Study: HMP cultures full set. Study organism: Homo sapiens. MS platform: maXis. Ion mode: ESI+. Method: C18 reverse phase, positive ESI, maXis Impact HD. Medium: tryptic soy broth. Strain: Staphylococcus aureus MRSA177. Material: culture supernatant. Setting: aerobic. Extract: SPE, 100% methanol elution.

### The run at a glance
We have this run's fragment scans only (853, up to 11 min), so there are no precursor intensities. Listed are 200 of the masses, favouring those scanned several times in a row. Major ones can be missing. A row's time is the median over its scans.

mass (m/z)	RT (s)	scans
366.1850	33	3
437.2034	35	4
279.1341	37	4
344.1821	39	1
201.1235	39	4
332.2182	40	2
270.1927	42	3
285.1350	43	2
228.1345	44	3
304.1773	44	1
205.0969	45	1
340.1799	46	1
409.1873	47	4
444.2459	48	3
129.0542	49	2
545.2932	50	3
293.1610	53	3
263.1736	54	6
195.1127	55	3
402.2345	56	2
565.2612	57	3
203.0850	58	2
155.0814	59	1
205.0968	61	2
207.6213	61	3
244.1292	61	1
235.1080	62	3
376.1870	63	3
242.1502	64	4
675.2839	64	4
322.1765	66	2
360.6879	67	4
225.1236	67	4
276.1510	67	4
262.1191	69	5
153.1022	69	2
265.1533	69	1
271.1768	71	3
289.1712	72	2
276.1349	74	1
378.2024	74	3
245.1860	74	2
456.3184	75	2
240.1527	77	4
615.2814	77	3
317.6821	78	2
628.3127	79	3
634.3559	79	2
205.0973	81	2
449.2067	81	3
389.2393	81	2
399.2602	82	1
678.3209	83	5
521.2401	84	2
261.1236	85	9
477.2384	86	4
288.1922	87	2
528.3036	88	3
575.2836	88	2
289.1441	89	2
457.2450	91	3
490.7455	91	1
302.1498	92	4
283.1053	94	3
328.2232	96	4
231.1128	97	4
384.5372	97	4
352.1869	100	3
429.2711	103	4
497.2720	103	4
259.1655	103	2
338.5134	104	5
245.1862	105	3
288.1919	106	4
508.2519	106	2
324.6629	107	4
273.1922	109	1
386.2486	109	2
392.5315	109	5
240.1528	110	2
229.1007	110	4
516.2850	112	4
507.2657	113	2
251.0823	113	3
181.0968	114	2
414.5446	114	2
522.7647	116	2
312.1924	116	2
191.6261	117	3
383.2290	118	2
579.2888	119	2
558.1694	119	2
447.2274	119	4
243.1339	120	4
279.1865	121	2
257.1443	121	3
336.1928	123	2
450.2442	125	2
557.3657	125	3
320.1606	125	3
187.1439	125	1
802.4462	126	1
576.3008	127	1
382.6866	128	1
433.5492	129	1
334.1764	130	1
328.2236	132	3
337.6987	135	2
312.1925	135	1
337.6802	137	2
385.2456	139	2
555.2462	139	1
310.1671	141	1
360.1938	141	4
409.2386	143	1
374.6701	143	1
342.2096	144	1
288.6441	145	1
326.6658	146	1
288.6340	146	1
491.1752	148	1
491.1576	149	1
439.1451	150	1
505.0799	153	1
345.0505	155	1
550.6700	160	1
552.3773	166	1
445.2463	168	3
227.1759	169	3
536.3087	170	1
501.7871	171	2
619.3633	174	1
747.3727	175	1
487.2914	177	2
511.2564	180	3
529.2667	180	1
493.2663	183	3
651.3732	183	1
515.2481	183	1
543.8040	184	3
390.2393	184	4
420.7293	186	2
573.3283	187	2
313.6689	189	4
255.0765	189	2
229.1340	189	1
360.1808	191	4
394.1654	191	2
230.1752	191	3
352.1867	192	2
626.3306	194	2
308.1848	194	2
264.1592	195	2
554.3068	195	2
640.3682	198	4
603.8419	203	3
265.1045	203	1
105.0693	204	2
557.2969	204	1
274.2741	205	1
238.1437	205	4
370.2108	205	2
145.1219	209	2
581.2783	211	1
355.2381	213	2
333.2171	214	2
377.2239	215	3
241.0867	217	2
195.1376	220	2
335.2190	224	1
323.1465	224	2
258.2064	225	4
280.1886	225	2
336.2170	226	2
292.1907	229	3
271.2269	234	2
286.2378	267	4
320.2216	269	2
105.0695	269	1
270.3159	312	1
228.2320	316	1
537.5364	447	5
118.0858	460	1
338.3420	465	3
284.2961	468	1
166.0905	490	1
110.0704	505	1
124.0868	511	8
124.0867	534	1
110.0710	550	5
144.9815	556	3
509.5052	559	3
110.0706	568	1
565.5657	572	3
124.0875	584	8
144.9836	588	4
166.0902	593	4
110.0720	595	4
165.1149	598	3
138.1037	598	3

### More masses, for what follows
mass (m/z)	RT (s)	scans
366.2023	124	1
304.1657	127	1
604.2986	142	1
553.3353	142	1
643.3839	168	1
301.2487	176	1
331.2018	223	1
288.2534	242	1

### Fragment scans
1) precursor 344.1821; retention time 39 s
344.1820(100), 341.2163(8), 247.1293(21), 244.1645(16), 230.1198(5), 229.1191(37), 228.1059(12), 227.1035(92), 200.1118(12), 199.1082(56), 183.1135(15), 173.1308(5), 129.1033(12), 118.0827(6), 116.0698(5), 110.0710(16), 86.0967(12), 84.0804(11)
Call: Tentatively Pro-Glu-Val, CC(C)C(NC(=O)C(CCC(=O)O)NC(=O)C1CCCN1)C(=O)O or a related isomer (C15H25N3O6, [M+H]+). Likely class: Carboxylic acids and derivatives.
Peak assignments: 84.0804: C5H10N+ | 86.0967: C5H12N+ | 110.0710: C5H8N3+ | 116.0698: C5H10NO2+ | 173.1308: C13H17+ | 183.1135: C9H15N2O2+ | 199.1082: C9H15N2O3+ | 227.1035: C10H15N2O4+ | 229.1191: C10H17N2O4+ | 244.1645: C11H22N3O3+ | 247.1293: C10H19N2O5+ (C5H7NO lost) | 344.1820: precursor

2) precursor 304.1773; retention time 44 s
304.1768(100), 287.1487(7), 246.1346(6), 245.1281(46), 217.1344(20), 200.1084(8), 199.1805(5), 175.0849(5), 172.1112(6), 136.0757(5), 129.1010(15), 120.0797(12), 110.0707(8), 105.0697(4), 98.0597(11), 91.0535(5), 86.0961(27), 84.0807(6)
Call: Tentatively N=C(N)NCCCC1NC(=O)C(Cc2ccccc2)NC1=O or a related isomer (C15H21N5O2, [M+H]+). Likely class: Carboxylic acids and derivatives.
Peak assignments: 84.0807: C5H10N+ | 86.0961: C5H12N+ | 91.0535: C7H7+ | 98.0597: C5H8NO+ | 105.0697: C8H9+ | 110.0707: C5H8N3+ | 136.0757: C8H10NO+ | 172.1112: C12H14N+ | 217.1344: C13H17N2O+ (C2H5N3O lost) | 245.1281: C14H17N2O2+ (CH5N3 lost) | 246.1346: C12H16N5O+ (C3H6O lost) | 287.1487: C15H19N4O2+ (NH3 lost) | 304.1768: precursor

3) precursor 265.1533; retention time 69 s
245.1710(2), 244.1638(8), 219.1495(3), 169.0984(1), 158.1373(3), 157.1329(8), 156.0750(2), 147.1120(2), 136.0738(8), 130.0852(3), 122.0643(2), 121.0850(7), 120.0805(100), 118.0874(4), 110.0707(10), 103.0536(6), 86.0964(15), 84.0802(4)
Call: Phenylalanylvaline, CC(C)C(NC(=O)C(N)Cc1ccccc1)C(=O)O or a close isomer (C14H20N2O3, [M+H]+). Likely class: Carboxylic acids and derivatives.
Peak assignments: 86.0964: C5H12N+ | 103.0536: C8H7+ | 157.1329: C8H17N2O+

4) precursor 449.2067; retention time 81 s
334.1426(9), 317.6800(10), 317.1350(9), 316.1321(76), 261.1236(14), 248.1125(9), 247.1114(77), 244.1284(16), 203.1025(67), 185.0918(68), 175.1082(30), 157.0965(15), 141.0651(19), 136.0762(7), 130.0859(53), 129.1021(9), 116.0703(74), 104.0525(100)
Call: [M+H]+ of C18H32N4O7S; probably CSCCC(NC(=O)C(NC(=O)C(N)C(C)O)C(C)O)C(=O)N1CCCC1C(=O)O or a near isomer. Likely class: Carboxylic acids and derivatives.
Peak assignments: 104.0525: C4H10NS+ | 116.0703: C5H10NO2+ | 129.1021: C6H13N2O+ | 130.0859: C6H12NO2+ | 136.0762: C8H10NO+ | 141.0651: C6H9N2O2+ | 157.0965: C7H13N2O2+ | 175.1082: C7H15N2O3+ | 185.0918: C8H13N2O3+ | 203.1025: C8H15N2O4+ | 244.1284: C10H18N3O4+ | 247.1114: C10H19N2O3S+ | 316.1321: C13H22N3O4S+ | 334.1426: C13H24N3O5S+

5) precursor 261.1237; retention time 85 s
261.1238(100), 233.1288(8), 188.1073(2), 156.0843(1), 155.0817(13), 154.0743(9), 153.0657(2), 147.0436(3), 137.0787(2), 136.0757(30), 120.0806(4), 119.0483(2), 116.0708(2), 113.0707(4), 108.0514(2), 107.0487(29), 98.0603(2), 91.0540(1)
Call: Tentative: cyclo(tyrosyl-prolyl) (C14H16N2O3, [M+H]+), c1cc(CC2N=C(O)C3CCCN3C2=O)ccc1O, or a close isomer. Belongs to Organic acids and derivatives / Carboxylic acids and derivatives.
Peak assignments: 91.0540: C7H7+ | 98.0603: C5H8NO+ | 107.0487: C7H7O+ | 113.0707: C5H9N2O+ | 119.0483: C8H7O+ | 136.0757: C8H10NO+ | 147.0436: C9H7O2+ | 153.0657: C7H9N2O2+ | 154.0743: C7H10N2O2+• | 155.0817: C7H11N2O2+ | 188.1073: C12H14NO+ (C2H3NO2 lost) | 233.1288: C13H17N2O2+ (CO lost) | 261.1238: precursor

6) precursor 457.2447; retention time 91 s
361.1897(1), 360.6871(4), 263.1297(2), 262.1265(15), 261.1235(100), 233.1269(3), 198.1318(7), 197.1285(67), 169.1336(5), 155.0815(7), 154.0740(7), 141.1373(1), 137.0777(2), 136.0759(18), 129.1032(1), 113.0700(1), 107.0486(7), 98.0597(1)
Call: Tentatively Mabetailiamide, CC(C)C1NC(=O)C2CCCN2C(=O)C(Cc2ccc(O)cc2)NC(=O)C2CCCN2C1=O or a related isomer (C24H32N4O5, [M+H]+). Likely class: Carboxylic acids and derivatives.
Peak assignments: 107.0486: C7H7O+ | 136.0759: C8H10NO+ | 155.0815: C7H11N2O2+ | 169.1336: C9H17N2O+ | 197.1285: C10H17N2O2+ | 261.1235: C14H17N2O3+

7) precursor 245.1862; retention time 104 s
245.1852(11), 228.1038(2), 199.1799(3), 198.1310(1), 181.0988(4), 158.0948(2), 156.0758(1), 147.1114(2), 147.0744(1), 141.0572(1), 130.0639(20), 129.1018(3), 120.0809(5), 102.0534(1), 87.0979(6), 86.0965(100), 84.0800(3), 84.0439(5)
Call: [M+H]+ of C12H24N2O3; probably H-Ile-Leu-OH, CCC(C)C(N)C(=O)NC(CC(C)C)C(=O)O or a near isomer. Likely class: Carboxylic acids and derivatives.
Peak assignments: 84.0439: C4H6NO+ | 86.0965: C5H12N+ | 130.0639: C9H8N+ | 245.1852: precursor

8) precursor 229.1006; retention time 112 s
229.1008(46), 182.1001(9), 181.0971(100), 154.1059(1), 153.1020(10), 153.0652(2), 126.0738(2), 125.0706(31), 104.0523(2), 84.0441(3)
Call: Tentatively cyclo(methionylpropyl), CSCCC1NC(=O)C2CCCN2C1=O or a related isomer (C10H16N2O2S, [M+H]+).
Peak assignments: 125.0706: C6H9N2O+ | 153.1020: C8H13N2O+ (C2H4OS lost) | 181.0971: C9H13N2O2+ (CH4S lost) | 229.1008: precursor

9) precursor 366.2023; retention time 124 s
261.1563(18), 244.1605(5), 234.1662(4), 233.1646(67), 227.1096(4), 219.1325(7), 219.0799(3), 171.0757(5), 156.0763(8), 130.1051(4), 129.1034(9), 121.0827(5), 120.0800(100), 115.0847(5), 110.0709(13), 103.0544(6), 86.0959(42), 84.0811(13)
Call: Tentatively Phe-Leu-Ser, CC(C)CC(NC(=O)C(N)Cc1ccccc1)C(=O)NC(CO)C(=O)O or a related isomer (C18H27N3O5, [M+H]+). Likely class: Polypeptides.
Peak assignments: 84.0811: C5H10N+ | 86.0959: C5H12N+ | 103.0544: C8H7+ | 110.0709: C5H8N3+ | 156.0763: C6H10N3O2+ | 171.0757: C7H11N2O3+ | 219.1325: C9H19N2O4+ | 233.1646: C14H21N2O+
Candidates for C18H27N3O5 [M+H]+, with the chance of each: Phe-Ile-Ser, CCC(C)C(NC(=O)C(N)Cc1ccccc1)C(=O)NC(CO)C(=O)O 0.17 | Phe-Leu-Ser, CC(C)CC(NC(=O)C(N)Cc1ccccc1)C(=O)NC(CO)C(=O)O 0.17 | Leu-Phe-Ser, CC(C)CC(N)C(=O)NC(Cc1ccccc1)C(=O)NC(CO)C(=O)O 0.03 | something else 0.63

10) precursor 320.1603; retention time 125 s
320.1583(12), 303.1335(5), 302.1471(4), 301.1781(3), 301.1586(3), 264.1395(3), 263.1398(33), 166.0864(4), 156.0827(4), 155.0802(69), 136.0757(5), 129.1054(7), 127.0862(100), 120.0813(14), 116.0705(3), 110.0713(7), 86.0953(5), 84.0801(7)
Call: [M+H]+ of C16H21N3O4; probably Gly-Pro-Phe, NCC(=O)N1CCCC1C(=O)NC(Cc1ccccc1)C(=O)O or a near isomer. Likely class: Polypeptides.
Peak assignments: 84.0801: C5H10N+ | 86.0953: C5H12N+ | 110.0713: C5H8N3+ | 127.0862: C6H11N2O+ | 136.0757: C8H10NO+ | 155.0802: C7H11N2O2+ | 166.0864: C9H12NO2+ | 263.1398: C14H19N2O3+ (C2H3NO lost) | 303.1335: C16H19N2O4+ (NH3 lost) | 320.1583: precursor

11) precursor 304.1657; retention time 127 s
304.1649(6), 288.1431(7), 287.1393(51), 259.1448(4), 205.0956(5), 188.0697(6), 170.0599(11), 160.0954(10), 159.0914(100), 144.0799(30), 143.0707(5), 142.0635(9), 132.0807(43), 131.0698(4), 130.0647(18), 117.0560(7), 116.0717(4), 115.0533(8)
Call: Tentatively tryptophylvaline, CC(C)C(NC(=O)C(N)Cc1c[nH]c2ccccc12)C(=O)O or a related isomer (C16H21N3O3, [M+H]+). Likely class: Carboxylic acids and derivatives.
Peak assignments: 115.0533: C9H7+ | 130.0647: C9H8N+ | 132.0807: C9H10N+ | 143.0707: C7H11O3+ | 144.0799: C10H10N+ | 159.0914: C10H11N2+ | 170.0599: C11H8NO+ | 188.0697: C11H10NO2+ | 205.0956: C11H13N2O2+ (C5H9NO lost) | 259.1448: C15H19N2O2+ (CH3NO lost) | 287.1393: C16H19N2O3+ (NH3 lost) | 304.1649: precursor

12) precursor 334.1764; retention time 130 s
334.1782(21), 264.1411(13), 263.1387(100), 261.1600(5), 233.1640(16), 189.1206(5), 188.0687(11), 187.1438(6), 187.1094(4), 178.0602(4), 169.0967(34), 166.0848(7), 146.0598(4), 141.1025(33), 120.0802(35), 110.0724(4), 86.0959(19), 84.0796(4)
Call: [M+H]+ of C17H23N3O4; probably Ala-Pro-Phe, CC(N)C(=O)N1CCCC1C(=O)NC(Cc1ccccc1)C(=O)O or a near isomer. Likely class: Polypeptides.
Peak assignments: 86.0959: C5H12N+ | 141.1025: C7H13N2O+ | 146.0598: C9H8NO+ | 166.0848: C9H12NO2+ | 169.0967: C8H13N2O2+ | 187.1438: C9H19N2O2+ | 188.0687: C11H10NO2+ | 233.1640: C14H21N2O+ | 261.1600: C15H21N2O2+ (C2H3NO2 lost) | 263.1387: C14H19N2O3+ (C3H5NO lost) | 334.1782: precursor

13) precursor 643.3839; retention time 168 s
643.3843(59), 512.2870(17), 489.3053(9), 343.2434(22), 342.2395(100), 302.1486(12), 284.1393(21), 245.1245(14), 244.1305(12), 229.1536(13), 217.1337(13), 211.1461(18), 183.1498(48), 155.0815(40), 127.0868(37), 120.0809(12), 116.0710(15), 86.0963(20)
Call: Tentatively CCC(C)C(NC(=O)C1CCCN1C(=O)C(Cc1ccccc1)NC(=O)C1CCCN1C(=O)CN)C(=O)NC(CC(C)C)C(=O)O or a related isomer (C33H50N6O7, [M+H]+). Likely class: Polypeptides.
Peak assignments: 86.0963: C5H12N+ | 116.0710: C5H10NO2+ | 127.0868: C6H11N2O+ | 155.0815: C7H11N2O2+ | 183.1498: C10H19N2O+ | 211.1461: C16H19+ | 217.1337: C13H17N2O+ | 229.1536: C11H21N2O3+ | 245.1245: C9H17N4O4+ | 284.1393: C16H18N3O2+ | 302.1486: C16H20N3O3+ | 643.3843: precursor
Candidates for C33H50N6O7 [M+H]+, with the chance of each: CCC(C)C(NC(=O)C1CCCN1C(=O)C(Cc1ccccc1)NC(=O)C1CCCN1C(=O)CN)C(=O)NC(CC(C)C)C(=O)O 0.20 | CCC(C)C(NC(=O)C(NC(=O)C1CCCN1C(=O)C(Cc1ccccc1)NC(=O)C1CCCN1C(=O)CN)C(C)CC)C(=O)O 0.14 | something else 0.66

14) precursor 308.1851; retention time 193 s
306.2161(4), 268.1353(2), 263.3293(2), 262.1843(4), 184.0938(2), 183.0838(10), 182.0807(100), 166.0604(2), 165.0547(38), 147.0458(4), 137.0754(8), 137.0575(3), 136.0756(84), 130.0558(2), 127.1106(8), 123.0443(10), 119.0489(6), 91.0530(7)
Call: [M+H]+ of Tyr-C8:0 (C17H25NO4); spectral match. OC(=O)C(Cc1ccc(O)cc1)NC(=O)CCCCCCC.
Peak assignments: 91.0530: C7H7+ benzyl/tropylium | 119.0489: C8H7O+ | 123.0443: C7H7O2+ | 127.1106: C8H15O+ | 136.0756: C8H10NO+ tyrosine immonium | 165.0547: C9H9O3+ | 182.0807: C9H12NO3+

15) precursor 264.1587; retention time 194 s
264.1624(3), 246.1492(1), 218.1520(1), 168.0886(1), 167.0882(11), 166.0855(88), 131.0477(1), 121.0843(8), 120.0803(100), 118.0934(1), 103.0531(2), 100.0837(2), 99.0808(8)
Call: Phe-C6:0, C15H21NO3, [M+H]+, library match (level 2). SMILES CCCCCC(=O)NC(Cc1ccccc1)C(=O)O.
Peak assignments: 99.0808: C6H11O+ | 103.0531: C8H7+ | 131.0477: C9H7O+ | 166.0855: C9H12NO2+ (C6H10O lost) | 218.1520: C14H20NO+ (CH2O2 lost)

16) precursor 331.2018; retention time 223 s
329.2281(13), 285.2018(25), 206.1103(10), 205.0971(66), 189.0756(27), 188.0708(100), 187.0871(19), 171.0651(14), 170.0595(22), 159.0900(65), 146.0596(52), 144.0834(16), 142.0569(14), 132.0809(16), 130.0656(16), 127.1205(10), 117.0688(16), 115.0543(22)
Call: Likely Trp-C8:0, CCCCCCCC(=O)NC(Cc1c[nH]c2ccccc12)C(=O)O (C19H26N2O3, [M+H]+). Likely class: Carboxylic acids and derivatives.
Peak assignments: 115.0543: C9H7+ | 117.0688: C9H9+ | 130.0656: C9H8N+ indolylmethyl (quinolinium) | 132.0809: C9H10N+ | 146.0596: C9H8NO+ | 170.0595: C11H8NO+ | 187.0871: C11H11N2O+ | 188.0708: C11H10NO2+ | 205.0971: C11H13N2O2+
Candidates for C19H26N2O3 [M+H]+, with the chance of each: Trp-C8:0, CCCCCCCC(=O)NC(Cc1c[nH]c2ccccc12)C(=O)O 0.81 | something else 0.19

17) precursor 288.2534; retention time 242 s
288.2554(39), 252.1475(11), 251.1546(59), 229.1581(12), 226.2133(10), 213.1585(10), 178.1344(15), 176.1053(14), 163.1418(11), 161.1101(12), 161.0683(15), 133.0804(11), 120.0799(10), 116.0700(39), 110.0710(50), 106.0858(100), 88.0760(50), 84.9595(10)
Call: Tentatively Lauryl diethanolamide, CCCCCCCCCCCC(=O)N(CCO)CCO or a related isomer (C16H33NO3, [M+H]+).

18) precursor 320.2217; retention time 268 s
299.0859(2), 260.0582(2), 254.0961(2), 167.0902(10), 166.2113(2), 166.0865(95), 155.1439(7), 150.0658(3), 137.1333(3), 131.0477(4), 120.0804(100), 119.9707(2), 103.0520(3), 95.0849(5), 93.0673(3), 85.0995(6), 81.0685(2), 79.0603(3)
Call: Phe-C10:0, C19H29NO3, [M+H]+, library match (level 2). SMILES CCCCCCCCCC(=O)NC(Cc1ccccc1)C(=O)O Isomers are not excluded.
Peak assignments: 81.0685: C6H9+ | 95.0849: C7H11+ | 131.0477: C9H7O+ | 137.1333: C10H17+ | 155.1439: C10H19O+ | 166.0865: C9H12NO2+

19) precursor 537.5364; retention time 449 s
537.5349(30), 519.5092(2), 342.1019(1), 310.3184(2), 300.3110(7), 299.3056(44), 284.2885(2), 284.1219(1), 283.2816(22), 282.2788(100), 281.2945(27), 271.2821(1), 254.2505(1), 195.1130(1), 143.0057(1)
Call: Tentatively N-[2-(hexadecanoylamino)ethyl]hexadecanamide, CCCCCCCCCCCCCCCC(=O)NCCNC(=O)CCCCCCCCCCCCCCC or a related isomer (C34H68N2O2, [M+H]+). Likely class: Fatty Acyls.
Peak assignments: 281.2945: C18H37N2+ | 282.2788: C18H36NO+ | 299.3056: C18H39N2O+ | 537.5349: precursor

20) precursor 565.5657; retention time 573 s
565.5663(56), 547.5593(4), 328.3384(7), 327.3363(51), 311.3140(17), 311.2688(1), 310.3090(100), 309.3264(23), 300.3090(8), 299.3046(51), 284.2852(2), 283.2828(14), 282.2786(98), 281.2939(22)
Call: [M+H]+ of C36H72N2O2; probably N-[2-(hexadecanoylamino)ethyl]octadecanamide, CCCCCCCCCCCCCCCCCC(=O)NCCNC(=O)CCCCCCCCCCCCCCC or a near isomer. Likely class: Fatty Acyls.
Peak assignments: 281.2939: C18H37N2+ | 282.2786: C18H36NO+ | 299.3046: C18H39N2O+ | 309.3264: C20H41N2+ | 310.3090: C20H40NO+ | 327.3363: C20H43N2O+ | 565.5663: precursor

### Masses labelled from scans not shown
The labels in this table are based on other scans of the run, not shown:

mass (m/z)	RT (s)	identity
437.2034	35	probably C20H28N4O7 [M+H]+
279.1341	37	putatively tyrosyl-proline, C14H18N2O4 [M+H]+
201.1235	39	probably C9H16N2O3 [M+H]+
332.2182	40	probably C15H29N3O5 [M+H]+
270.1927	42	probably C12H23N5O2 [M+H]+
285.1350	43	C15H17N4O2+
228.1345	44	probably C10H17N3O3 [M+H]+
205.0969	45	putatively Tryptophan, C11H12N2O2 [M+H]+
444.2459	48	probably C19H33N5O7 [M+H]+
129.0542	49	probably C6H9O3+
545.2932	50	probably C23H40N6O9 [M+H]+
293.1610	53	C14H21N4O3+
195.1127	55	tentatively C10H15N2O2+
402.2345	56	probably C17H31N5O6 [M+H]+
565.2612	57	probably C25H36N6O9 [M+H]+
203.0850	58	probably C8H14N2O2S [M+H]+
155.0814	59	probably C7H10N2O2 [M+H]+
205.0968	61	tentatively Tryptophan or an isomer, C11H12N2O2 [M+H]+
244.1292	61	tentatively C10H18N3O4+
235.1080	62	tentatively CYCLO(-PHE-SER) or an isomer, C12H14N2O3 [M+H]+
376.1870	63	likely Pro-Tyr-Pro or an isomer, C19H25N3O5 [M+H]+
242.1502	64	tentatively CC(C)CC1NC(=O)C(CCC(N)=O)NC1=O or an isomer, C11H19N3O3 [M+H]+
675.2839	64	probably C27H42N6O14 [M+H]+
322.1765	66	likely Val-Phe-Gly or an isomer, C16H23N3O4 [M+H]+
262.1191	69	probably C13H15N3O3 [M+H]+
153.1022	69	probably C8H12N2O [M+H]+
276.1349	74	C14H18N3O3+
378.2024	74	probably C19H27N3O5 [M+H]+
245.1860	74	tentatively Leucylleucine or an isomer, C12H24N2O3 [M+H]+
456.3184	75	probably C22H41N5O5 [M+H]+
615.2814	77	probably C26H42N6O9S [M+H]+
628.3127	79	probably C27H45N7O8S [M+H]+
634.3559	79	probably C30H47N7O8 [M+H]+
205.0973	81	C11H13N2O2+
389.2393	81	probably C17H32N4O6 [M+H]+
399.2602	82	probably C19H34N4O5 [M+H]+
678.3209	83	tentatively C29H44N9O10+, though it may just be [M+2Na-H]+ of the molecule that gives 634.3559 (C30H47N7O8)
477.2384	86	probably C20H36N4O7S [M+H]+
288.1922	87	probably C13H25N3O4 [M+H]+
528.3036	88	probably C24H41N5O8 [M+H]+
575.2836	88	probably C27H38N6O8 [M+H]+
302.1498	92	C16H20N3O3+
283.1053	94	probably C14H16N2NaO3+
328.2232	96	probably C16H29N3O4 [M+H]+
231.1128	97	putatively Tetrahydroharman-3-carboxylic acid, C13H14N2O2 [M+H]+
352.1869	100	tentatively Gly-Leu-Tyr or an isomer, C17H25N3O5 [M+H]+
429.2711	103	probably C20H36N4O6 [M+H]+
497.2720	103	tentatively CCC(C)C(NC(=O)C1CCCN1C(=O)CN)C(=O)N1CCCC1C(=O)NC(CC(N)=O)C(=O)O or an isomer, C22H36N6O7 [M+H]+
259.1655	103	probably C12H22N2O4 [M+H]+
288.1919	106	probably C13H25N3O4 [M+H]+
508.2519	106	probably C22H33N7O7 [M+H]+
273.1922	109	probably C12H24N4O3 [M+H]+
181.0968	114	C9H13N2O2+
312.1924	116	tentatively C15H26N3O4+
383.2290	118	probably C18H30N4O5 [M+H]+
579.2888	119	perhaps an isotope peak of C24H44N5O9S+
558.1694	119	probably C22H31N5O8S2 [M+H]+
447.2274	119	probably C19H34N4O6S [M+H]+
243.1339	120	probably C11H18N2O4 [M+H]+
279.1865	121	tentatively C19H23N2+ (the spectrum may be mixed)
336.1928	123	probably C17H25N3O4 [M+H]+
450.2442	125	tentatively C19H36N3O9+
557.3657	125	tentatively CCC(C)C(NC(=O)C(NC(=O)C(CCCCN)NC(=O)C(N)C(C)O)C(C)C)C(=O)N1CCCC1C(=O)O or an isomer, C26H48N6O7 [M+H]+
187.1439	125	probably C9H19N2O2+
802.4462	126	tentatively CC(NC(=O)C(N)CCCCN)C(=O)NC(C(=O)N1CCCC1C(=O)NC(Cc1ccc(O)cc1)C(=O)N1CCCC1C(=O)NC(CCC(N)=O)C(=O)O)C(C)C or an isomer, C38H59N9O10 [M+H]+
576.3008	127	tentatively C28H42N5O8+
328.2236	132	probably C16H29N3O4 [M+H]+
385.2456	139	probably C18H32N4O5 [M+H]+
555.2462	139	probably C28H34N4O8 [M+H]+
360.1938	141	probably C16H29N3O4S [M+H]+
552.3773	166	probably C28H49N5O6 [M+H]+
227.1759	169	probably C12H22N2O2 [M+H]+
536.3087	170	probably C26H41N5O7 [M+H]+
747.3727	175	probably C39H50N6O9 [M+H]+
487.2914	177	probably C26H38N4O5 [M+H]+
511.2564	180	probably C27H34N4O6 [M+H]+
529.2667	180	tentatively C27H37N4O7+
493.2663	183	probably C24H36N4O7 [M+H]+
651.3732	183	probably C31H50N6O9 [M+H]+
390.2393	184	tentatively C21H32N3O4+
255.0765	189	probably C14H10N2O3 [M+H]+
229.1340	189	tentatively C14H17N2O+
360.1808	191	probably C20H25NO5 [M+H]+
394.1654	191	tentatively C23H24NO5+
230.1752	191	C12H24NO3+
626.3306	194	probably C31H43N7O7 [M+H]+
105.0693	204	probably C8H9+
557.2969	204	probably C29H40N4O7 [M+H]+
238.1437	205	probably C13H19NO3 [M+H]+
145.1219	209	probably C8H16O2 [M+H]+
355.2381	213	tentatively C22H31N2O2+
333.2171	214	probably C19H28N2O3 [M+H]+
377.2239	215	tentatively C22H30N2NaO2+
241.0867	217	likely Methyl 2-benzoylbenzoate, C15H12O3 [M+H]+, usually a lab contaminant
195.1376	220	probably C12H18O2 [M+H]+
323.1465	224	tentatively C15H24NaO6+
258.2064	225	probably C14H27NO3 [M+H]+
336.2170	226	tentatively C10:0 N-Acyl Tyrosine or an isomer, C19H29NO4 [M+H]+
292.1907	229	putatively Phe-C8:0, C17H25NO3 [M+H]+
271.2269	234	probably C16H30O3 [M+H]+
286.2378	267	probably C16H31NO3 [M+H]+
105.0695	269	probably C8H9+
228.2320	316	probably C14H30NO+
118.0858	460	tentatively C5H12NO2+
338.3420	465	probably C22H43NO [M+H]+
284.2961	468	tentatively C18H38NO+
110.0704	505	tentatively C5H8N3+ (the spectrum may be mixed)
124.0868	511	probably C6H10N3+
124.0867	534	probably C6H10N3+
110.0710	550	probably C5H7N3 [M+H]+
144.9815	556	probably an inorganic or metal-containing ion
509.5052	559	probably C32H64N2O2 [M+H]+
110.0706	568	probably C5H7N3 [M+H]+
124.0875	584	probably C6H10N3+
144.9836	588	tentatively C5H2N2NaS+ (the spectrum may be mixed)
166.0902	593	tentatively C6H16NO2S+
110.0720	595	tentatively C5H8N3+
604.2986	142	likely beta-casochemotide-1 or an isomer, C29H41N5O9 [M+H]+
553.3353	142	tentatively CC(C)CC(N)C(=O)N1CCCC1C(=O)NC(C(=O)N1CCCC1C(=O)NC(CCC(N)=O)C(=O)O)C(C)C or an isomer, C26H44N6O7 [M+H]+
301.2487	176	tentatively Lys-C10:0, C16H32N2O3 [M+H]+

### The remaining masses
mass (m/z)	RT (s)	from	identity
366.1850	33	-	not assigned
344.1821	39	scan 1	tentatively Pro-Glu-Val or an isomer, C15H25N3O6 [M+H]+
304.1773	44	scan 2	tentatively N=C(N)NCCCC1NC(=O)C(Cc2ccccc2)NC1=O or an isomer, C15H21N5O2 [M+H]+
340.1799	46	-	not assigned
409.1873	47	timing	probably [2M+H]+ of the molecule that gives 205.0969 (putatively Tryptophan)
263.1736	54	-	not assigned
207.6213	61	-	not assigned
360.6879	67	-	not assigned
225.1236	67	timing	probably [M+H-NH3]+ of the molecule that gives 242.1502 (tentatively CC(C)CC1NC(=O)C(CCC(N)=O)NC1=O or an isomer)
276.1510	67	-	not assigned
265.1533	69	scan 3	Phenylalanylvaline or an isomer, C14H20N2O3 [M+H]+
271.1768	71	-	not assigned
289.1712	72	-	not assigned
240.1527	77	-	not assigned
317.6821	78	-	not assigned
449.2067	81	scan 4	likely CSCCC(NC(=O)C(NC(=O)C(N)C(C)O)C(C)O)C(=O)N1CCCC1C(=O)O or an isomer, C18H32N4O7S [M+H]+
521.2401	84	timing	probably [2M+H]+ of the molecule that gives 261.1236 (tentatively cyclo(tyrosyl-prolyl) or an isomer)
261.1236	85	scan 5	tentatively cyclo(tyrosyl-prolyl) or an isomer, C14H16N2O3 [M+H]+
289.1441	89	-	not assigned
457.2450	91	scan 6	tentatively Mabetailiamide or an isomer, C24H32N4O5 [M+H]+
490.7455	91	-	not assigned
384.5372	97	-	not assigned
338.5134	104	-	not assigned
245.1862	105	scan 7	likely H-Ile-Leu-OH or an isomer, C12H24N2O3 [M+H]+
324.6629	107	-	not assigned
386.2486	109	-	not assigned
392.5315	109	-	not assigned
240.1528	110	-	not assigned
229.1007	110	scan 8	tentatively cyclo(methionylpropyl) or an isomer, C10H16N2O2S [M+H]+
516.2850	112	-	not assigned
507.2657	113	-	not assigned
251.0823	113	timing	probably [M+Na]+ of the molecule that gives 229.1007 (tentatively cyclo(methionylpropyl) or an isomer)
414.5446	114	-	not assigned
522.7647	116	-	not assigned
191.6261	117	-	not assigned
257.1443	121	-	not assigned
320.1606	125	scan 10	likely Gly-Pro-Phe or an isomer, C16H21N3O4 [M+H]+
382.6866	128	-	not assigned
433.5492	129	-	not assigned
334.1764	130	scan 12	likely Ala-Pro-Phe or an isomer, C17H23N3O4 [M+H]+
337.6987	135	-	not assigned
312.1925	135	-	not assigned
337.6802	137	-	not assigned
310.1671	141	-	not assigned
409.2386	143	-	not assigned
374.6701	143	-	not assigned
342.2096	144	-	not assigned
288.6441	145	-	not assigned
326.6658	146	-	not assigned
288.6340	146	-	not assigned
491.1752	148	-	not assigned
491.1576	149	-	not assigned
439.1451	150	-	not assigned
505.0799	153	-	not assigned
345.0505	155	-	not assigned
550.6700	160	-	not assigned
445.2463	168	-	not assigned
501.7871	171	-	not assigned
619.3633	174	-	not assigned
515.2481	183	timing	probably [M+Na]+ of the molecule that gives 493.2663 (C24H36N4O7)
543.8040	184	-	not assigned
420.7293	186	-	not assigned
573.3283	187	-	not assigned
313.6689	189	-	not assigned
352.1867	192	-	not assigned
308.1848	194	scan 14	putatively Tyr-C8:0, C17H25NO4 [M+H]+
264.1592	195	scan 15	putatively Phe-C6:0, C15H21NO3 [M+H]+
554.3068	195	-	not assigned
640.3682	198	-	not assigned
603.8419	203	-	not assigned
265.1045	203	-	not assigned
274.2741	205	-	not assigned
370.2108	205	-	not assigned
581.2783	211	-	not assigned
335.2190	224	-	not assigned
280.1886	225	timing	probably [M+Na]+ of the molecule that gives 258.2064 (C14H27NO3)
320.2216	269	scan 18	putatively Phe-C10:0, C19H29NO3 [M+H]+
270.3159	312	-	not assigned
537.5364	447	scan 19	tentatively N-[2-(hexadecanoylamino)ethyl]hexadecanamide or an isomer, C34H68N2O2 [M+H]+, usually a lab contaminant
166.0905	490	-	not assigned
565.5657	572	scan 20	likely N-[2-(hexadecanoylamino)ethyl]octadecanamide or an isomer, C36H72N2O2 [M+H]+, usually a lab contaminant
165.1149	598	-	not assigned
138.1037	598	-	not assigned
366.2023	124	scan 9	tentatively Phe-Leu-Ser or an isomer, C18H27N3O5 [M+H]+
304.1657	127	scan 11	tentatively tryptophylvaline or an isomer, C16H21N3O3 [M+H]+
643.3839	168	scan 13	tentatively CCC(C)C(NC(=O)C1CCCN1C(=O)C(Cc1ccccc1)NC(=O)C1CCCN1C(=O)CN)C(=O)NC(CC(C)C)C(=O)O or an isomer, C33H50N6O7 [M+H]+
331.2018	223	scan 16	likely Trp-C8:0, C19H26N2O3 [M+H]+
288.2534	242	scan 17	tentatively Lauryl diethanolamide or an isomer, C16H33NO3 [M+H]+, usually a lab contaminant

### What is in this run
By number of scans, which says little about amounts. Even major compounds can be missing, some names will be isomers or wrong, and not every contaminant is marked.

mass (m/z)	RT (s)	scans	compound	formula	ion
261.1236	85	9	tentatively cyclo(tyrosyl-prolyl) or an isomer	C14H16N2O3	[M+H]+
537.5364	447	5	tentatively N-[2-(hexadecanoylamino)ethyl]hexadecanamide or an isomer, usually a lab contaminant	C34H68N2O2	[M+H]+
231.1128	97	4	putatively Tetrahydroharman-3-carboxylic acid	C13H14N2O2	[M+H]+
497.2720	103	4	tentatively CCC(C)C(NC(=O)C1CCCN1C(=O)CN)C(=O)N1CCCC1C(=O)NC(CC(N)=O)C(=O)O or an isomer	C22H36N6O7	[M+H]+
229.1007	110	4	tentatively cyclo(methionylpropyl) or an isomer	C10H16N2O2S	[M+H]+
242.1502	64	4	tentatively CC(C)CC1NC(=O)C(CCC(N)=O)NC1=O or an isomer	C11H19N3O3	[M+H]+
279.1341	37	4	putatively tyrosyl-proline	C14H18N2O4	[M+H]+
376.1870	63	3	likely Pro-Tyr-Pro or an isomer	C19H25N3O5	[M+H]+
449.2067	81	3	likely CSCCC(NC(=O)C(NC(=O)C(N)C(C)O)C(C)O)C(=O)N1CCCC1C(=O)O or an isomer	C18H32N4O7S	[M+H]+
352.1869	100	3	tentatively Gly-Leu-Tyr or an isomer	C17H25N3O5	[M+H]+
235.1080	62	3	tentatively CYCLO(-PHE-SER) or an isomer	C12H14N2O3	[M+H]+
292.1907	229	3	putatively Phe-C8:0	C17H25NO3	[M+H]+
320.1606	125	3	likely Gly-Pro-Phe or an isomer	C16H21N3O4	[M+H]+
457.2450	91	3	tentatively Mabetailiamide or an isomer	C24H32N4O5	[M+H]+
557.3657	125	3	tentatively CCC(C)C(NC(=O)C(NC(=O)C(CCCCN)NC(=O)C(N)C(C)O)C(C)C)C(=O)N1CCCC1C(=O)O or an isomer	C26H48N6O7	[M+H]+
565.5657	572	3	likely N-[2-(hexadecanoylamino)ethyl]octadecanamide or an isomer, usually a lab contaminant	C36H72N2O2	[M+H]+
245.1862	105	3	likely H-Ile-Leu-OH or an isomer	C12H24N2O3	[M+H]+
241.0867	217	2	likely Methyl 2-benzoylbenzoate, usually a lab contaminant	C15H12O3	[M+H]+
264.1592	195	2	putatively Phe-C6:0	C15H21NO3	[M+H]+
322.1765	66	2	likely Val-Phe-Gly or an isomer	C16H23N3O4	[M+H]+
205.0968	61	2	tentatively Tryptophan or an isomer	C11H12N2O2	[M+H]+
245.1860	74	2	tentatively Leucylleucine or an isomer	C12H24N2O3	[M+H]+
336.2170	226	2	tentatively C10:0 N-Acyl Tyrosine or an isomer	C19H29NO4	[M+H]+
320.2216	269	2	putatively Phe-C10:0	C19H29NO3	[M+H]+
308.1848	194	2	putatively Tyr-C8:0	C17H25NO4	[M+H]+
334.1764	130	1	likely Ala-Pro-Phe or an isomer	C17H23N3O4	[M+H]+
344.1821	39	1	tentatively Pro-Glu-Val or an isomer	C15H25N3O6	[M+H]+
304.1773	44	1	tentatively N=C(N)NCCCC1NC(=O)C(Cc2ccccc2)NC1=O or an isomer	C15H21N5O2	[M+H]+
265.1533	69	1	Phenylalanylvaline or an isomer	C14H20N2O3	[M+H]+
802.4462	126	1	tentatively CC(NC(=O)C(N)CCCCN)C(=O)NC(C(=O)N1CCCC1C(=O)NC(Cc1ccc(O)cc1)C(=O)N1CCCC1C(=O)NC(CCC(N)=O)C(=O)O)C(C)C or an isomer	C38H59N9O10	[M+H]+
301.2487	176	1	tentatively Lys-C10:0	C16H32N2O3	[M+H]+
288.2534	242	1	tentatively Lauryl diethanolamide or an isomer, usually a lab contaminant	C16H33NO3	[M+H]+
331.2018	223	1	likely Trp-C8:0	C19H26N2O3	[M+H]+
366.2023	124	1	tentatively Phe-Leu-Ser or an isomer	C18H27N3O5	[M+H]+
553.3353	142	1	tentatively CC(C)CC(N)C(=O)N1CCCC1C(=O)NC(C(=O)N1CCCC1C(=O)NC(CCC(N)=O)C(=O)O)C(C)C or an isomer	C26H44N6O7	[M+H]+
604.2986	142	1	likely beta-casochemotide-1 or an isomer	C29H41N5O9	[M+H]+
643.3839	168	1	tentatively CCC(C)C(NC(=O)C1CCCN1C(=O)C(Cc1ccccc1)NC(=O)C1CCCN1C(=O)CN)C(=O)NC(CC(C)C)C(=O)O or an isomer	C33H50N6O7	[M+H]+
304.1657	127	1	tentatively tryptophylvaline or an isomer	C16H21N3O3	[M+H]+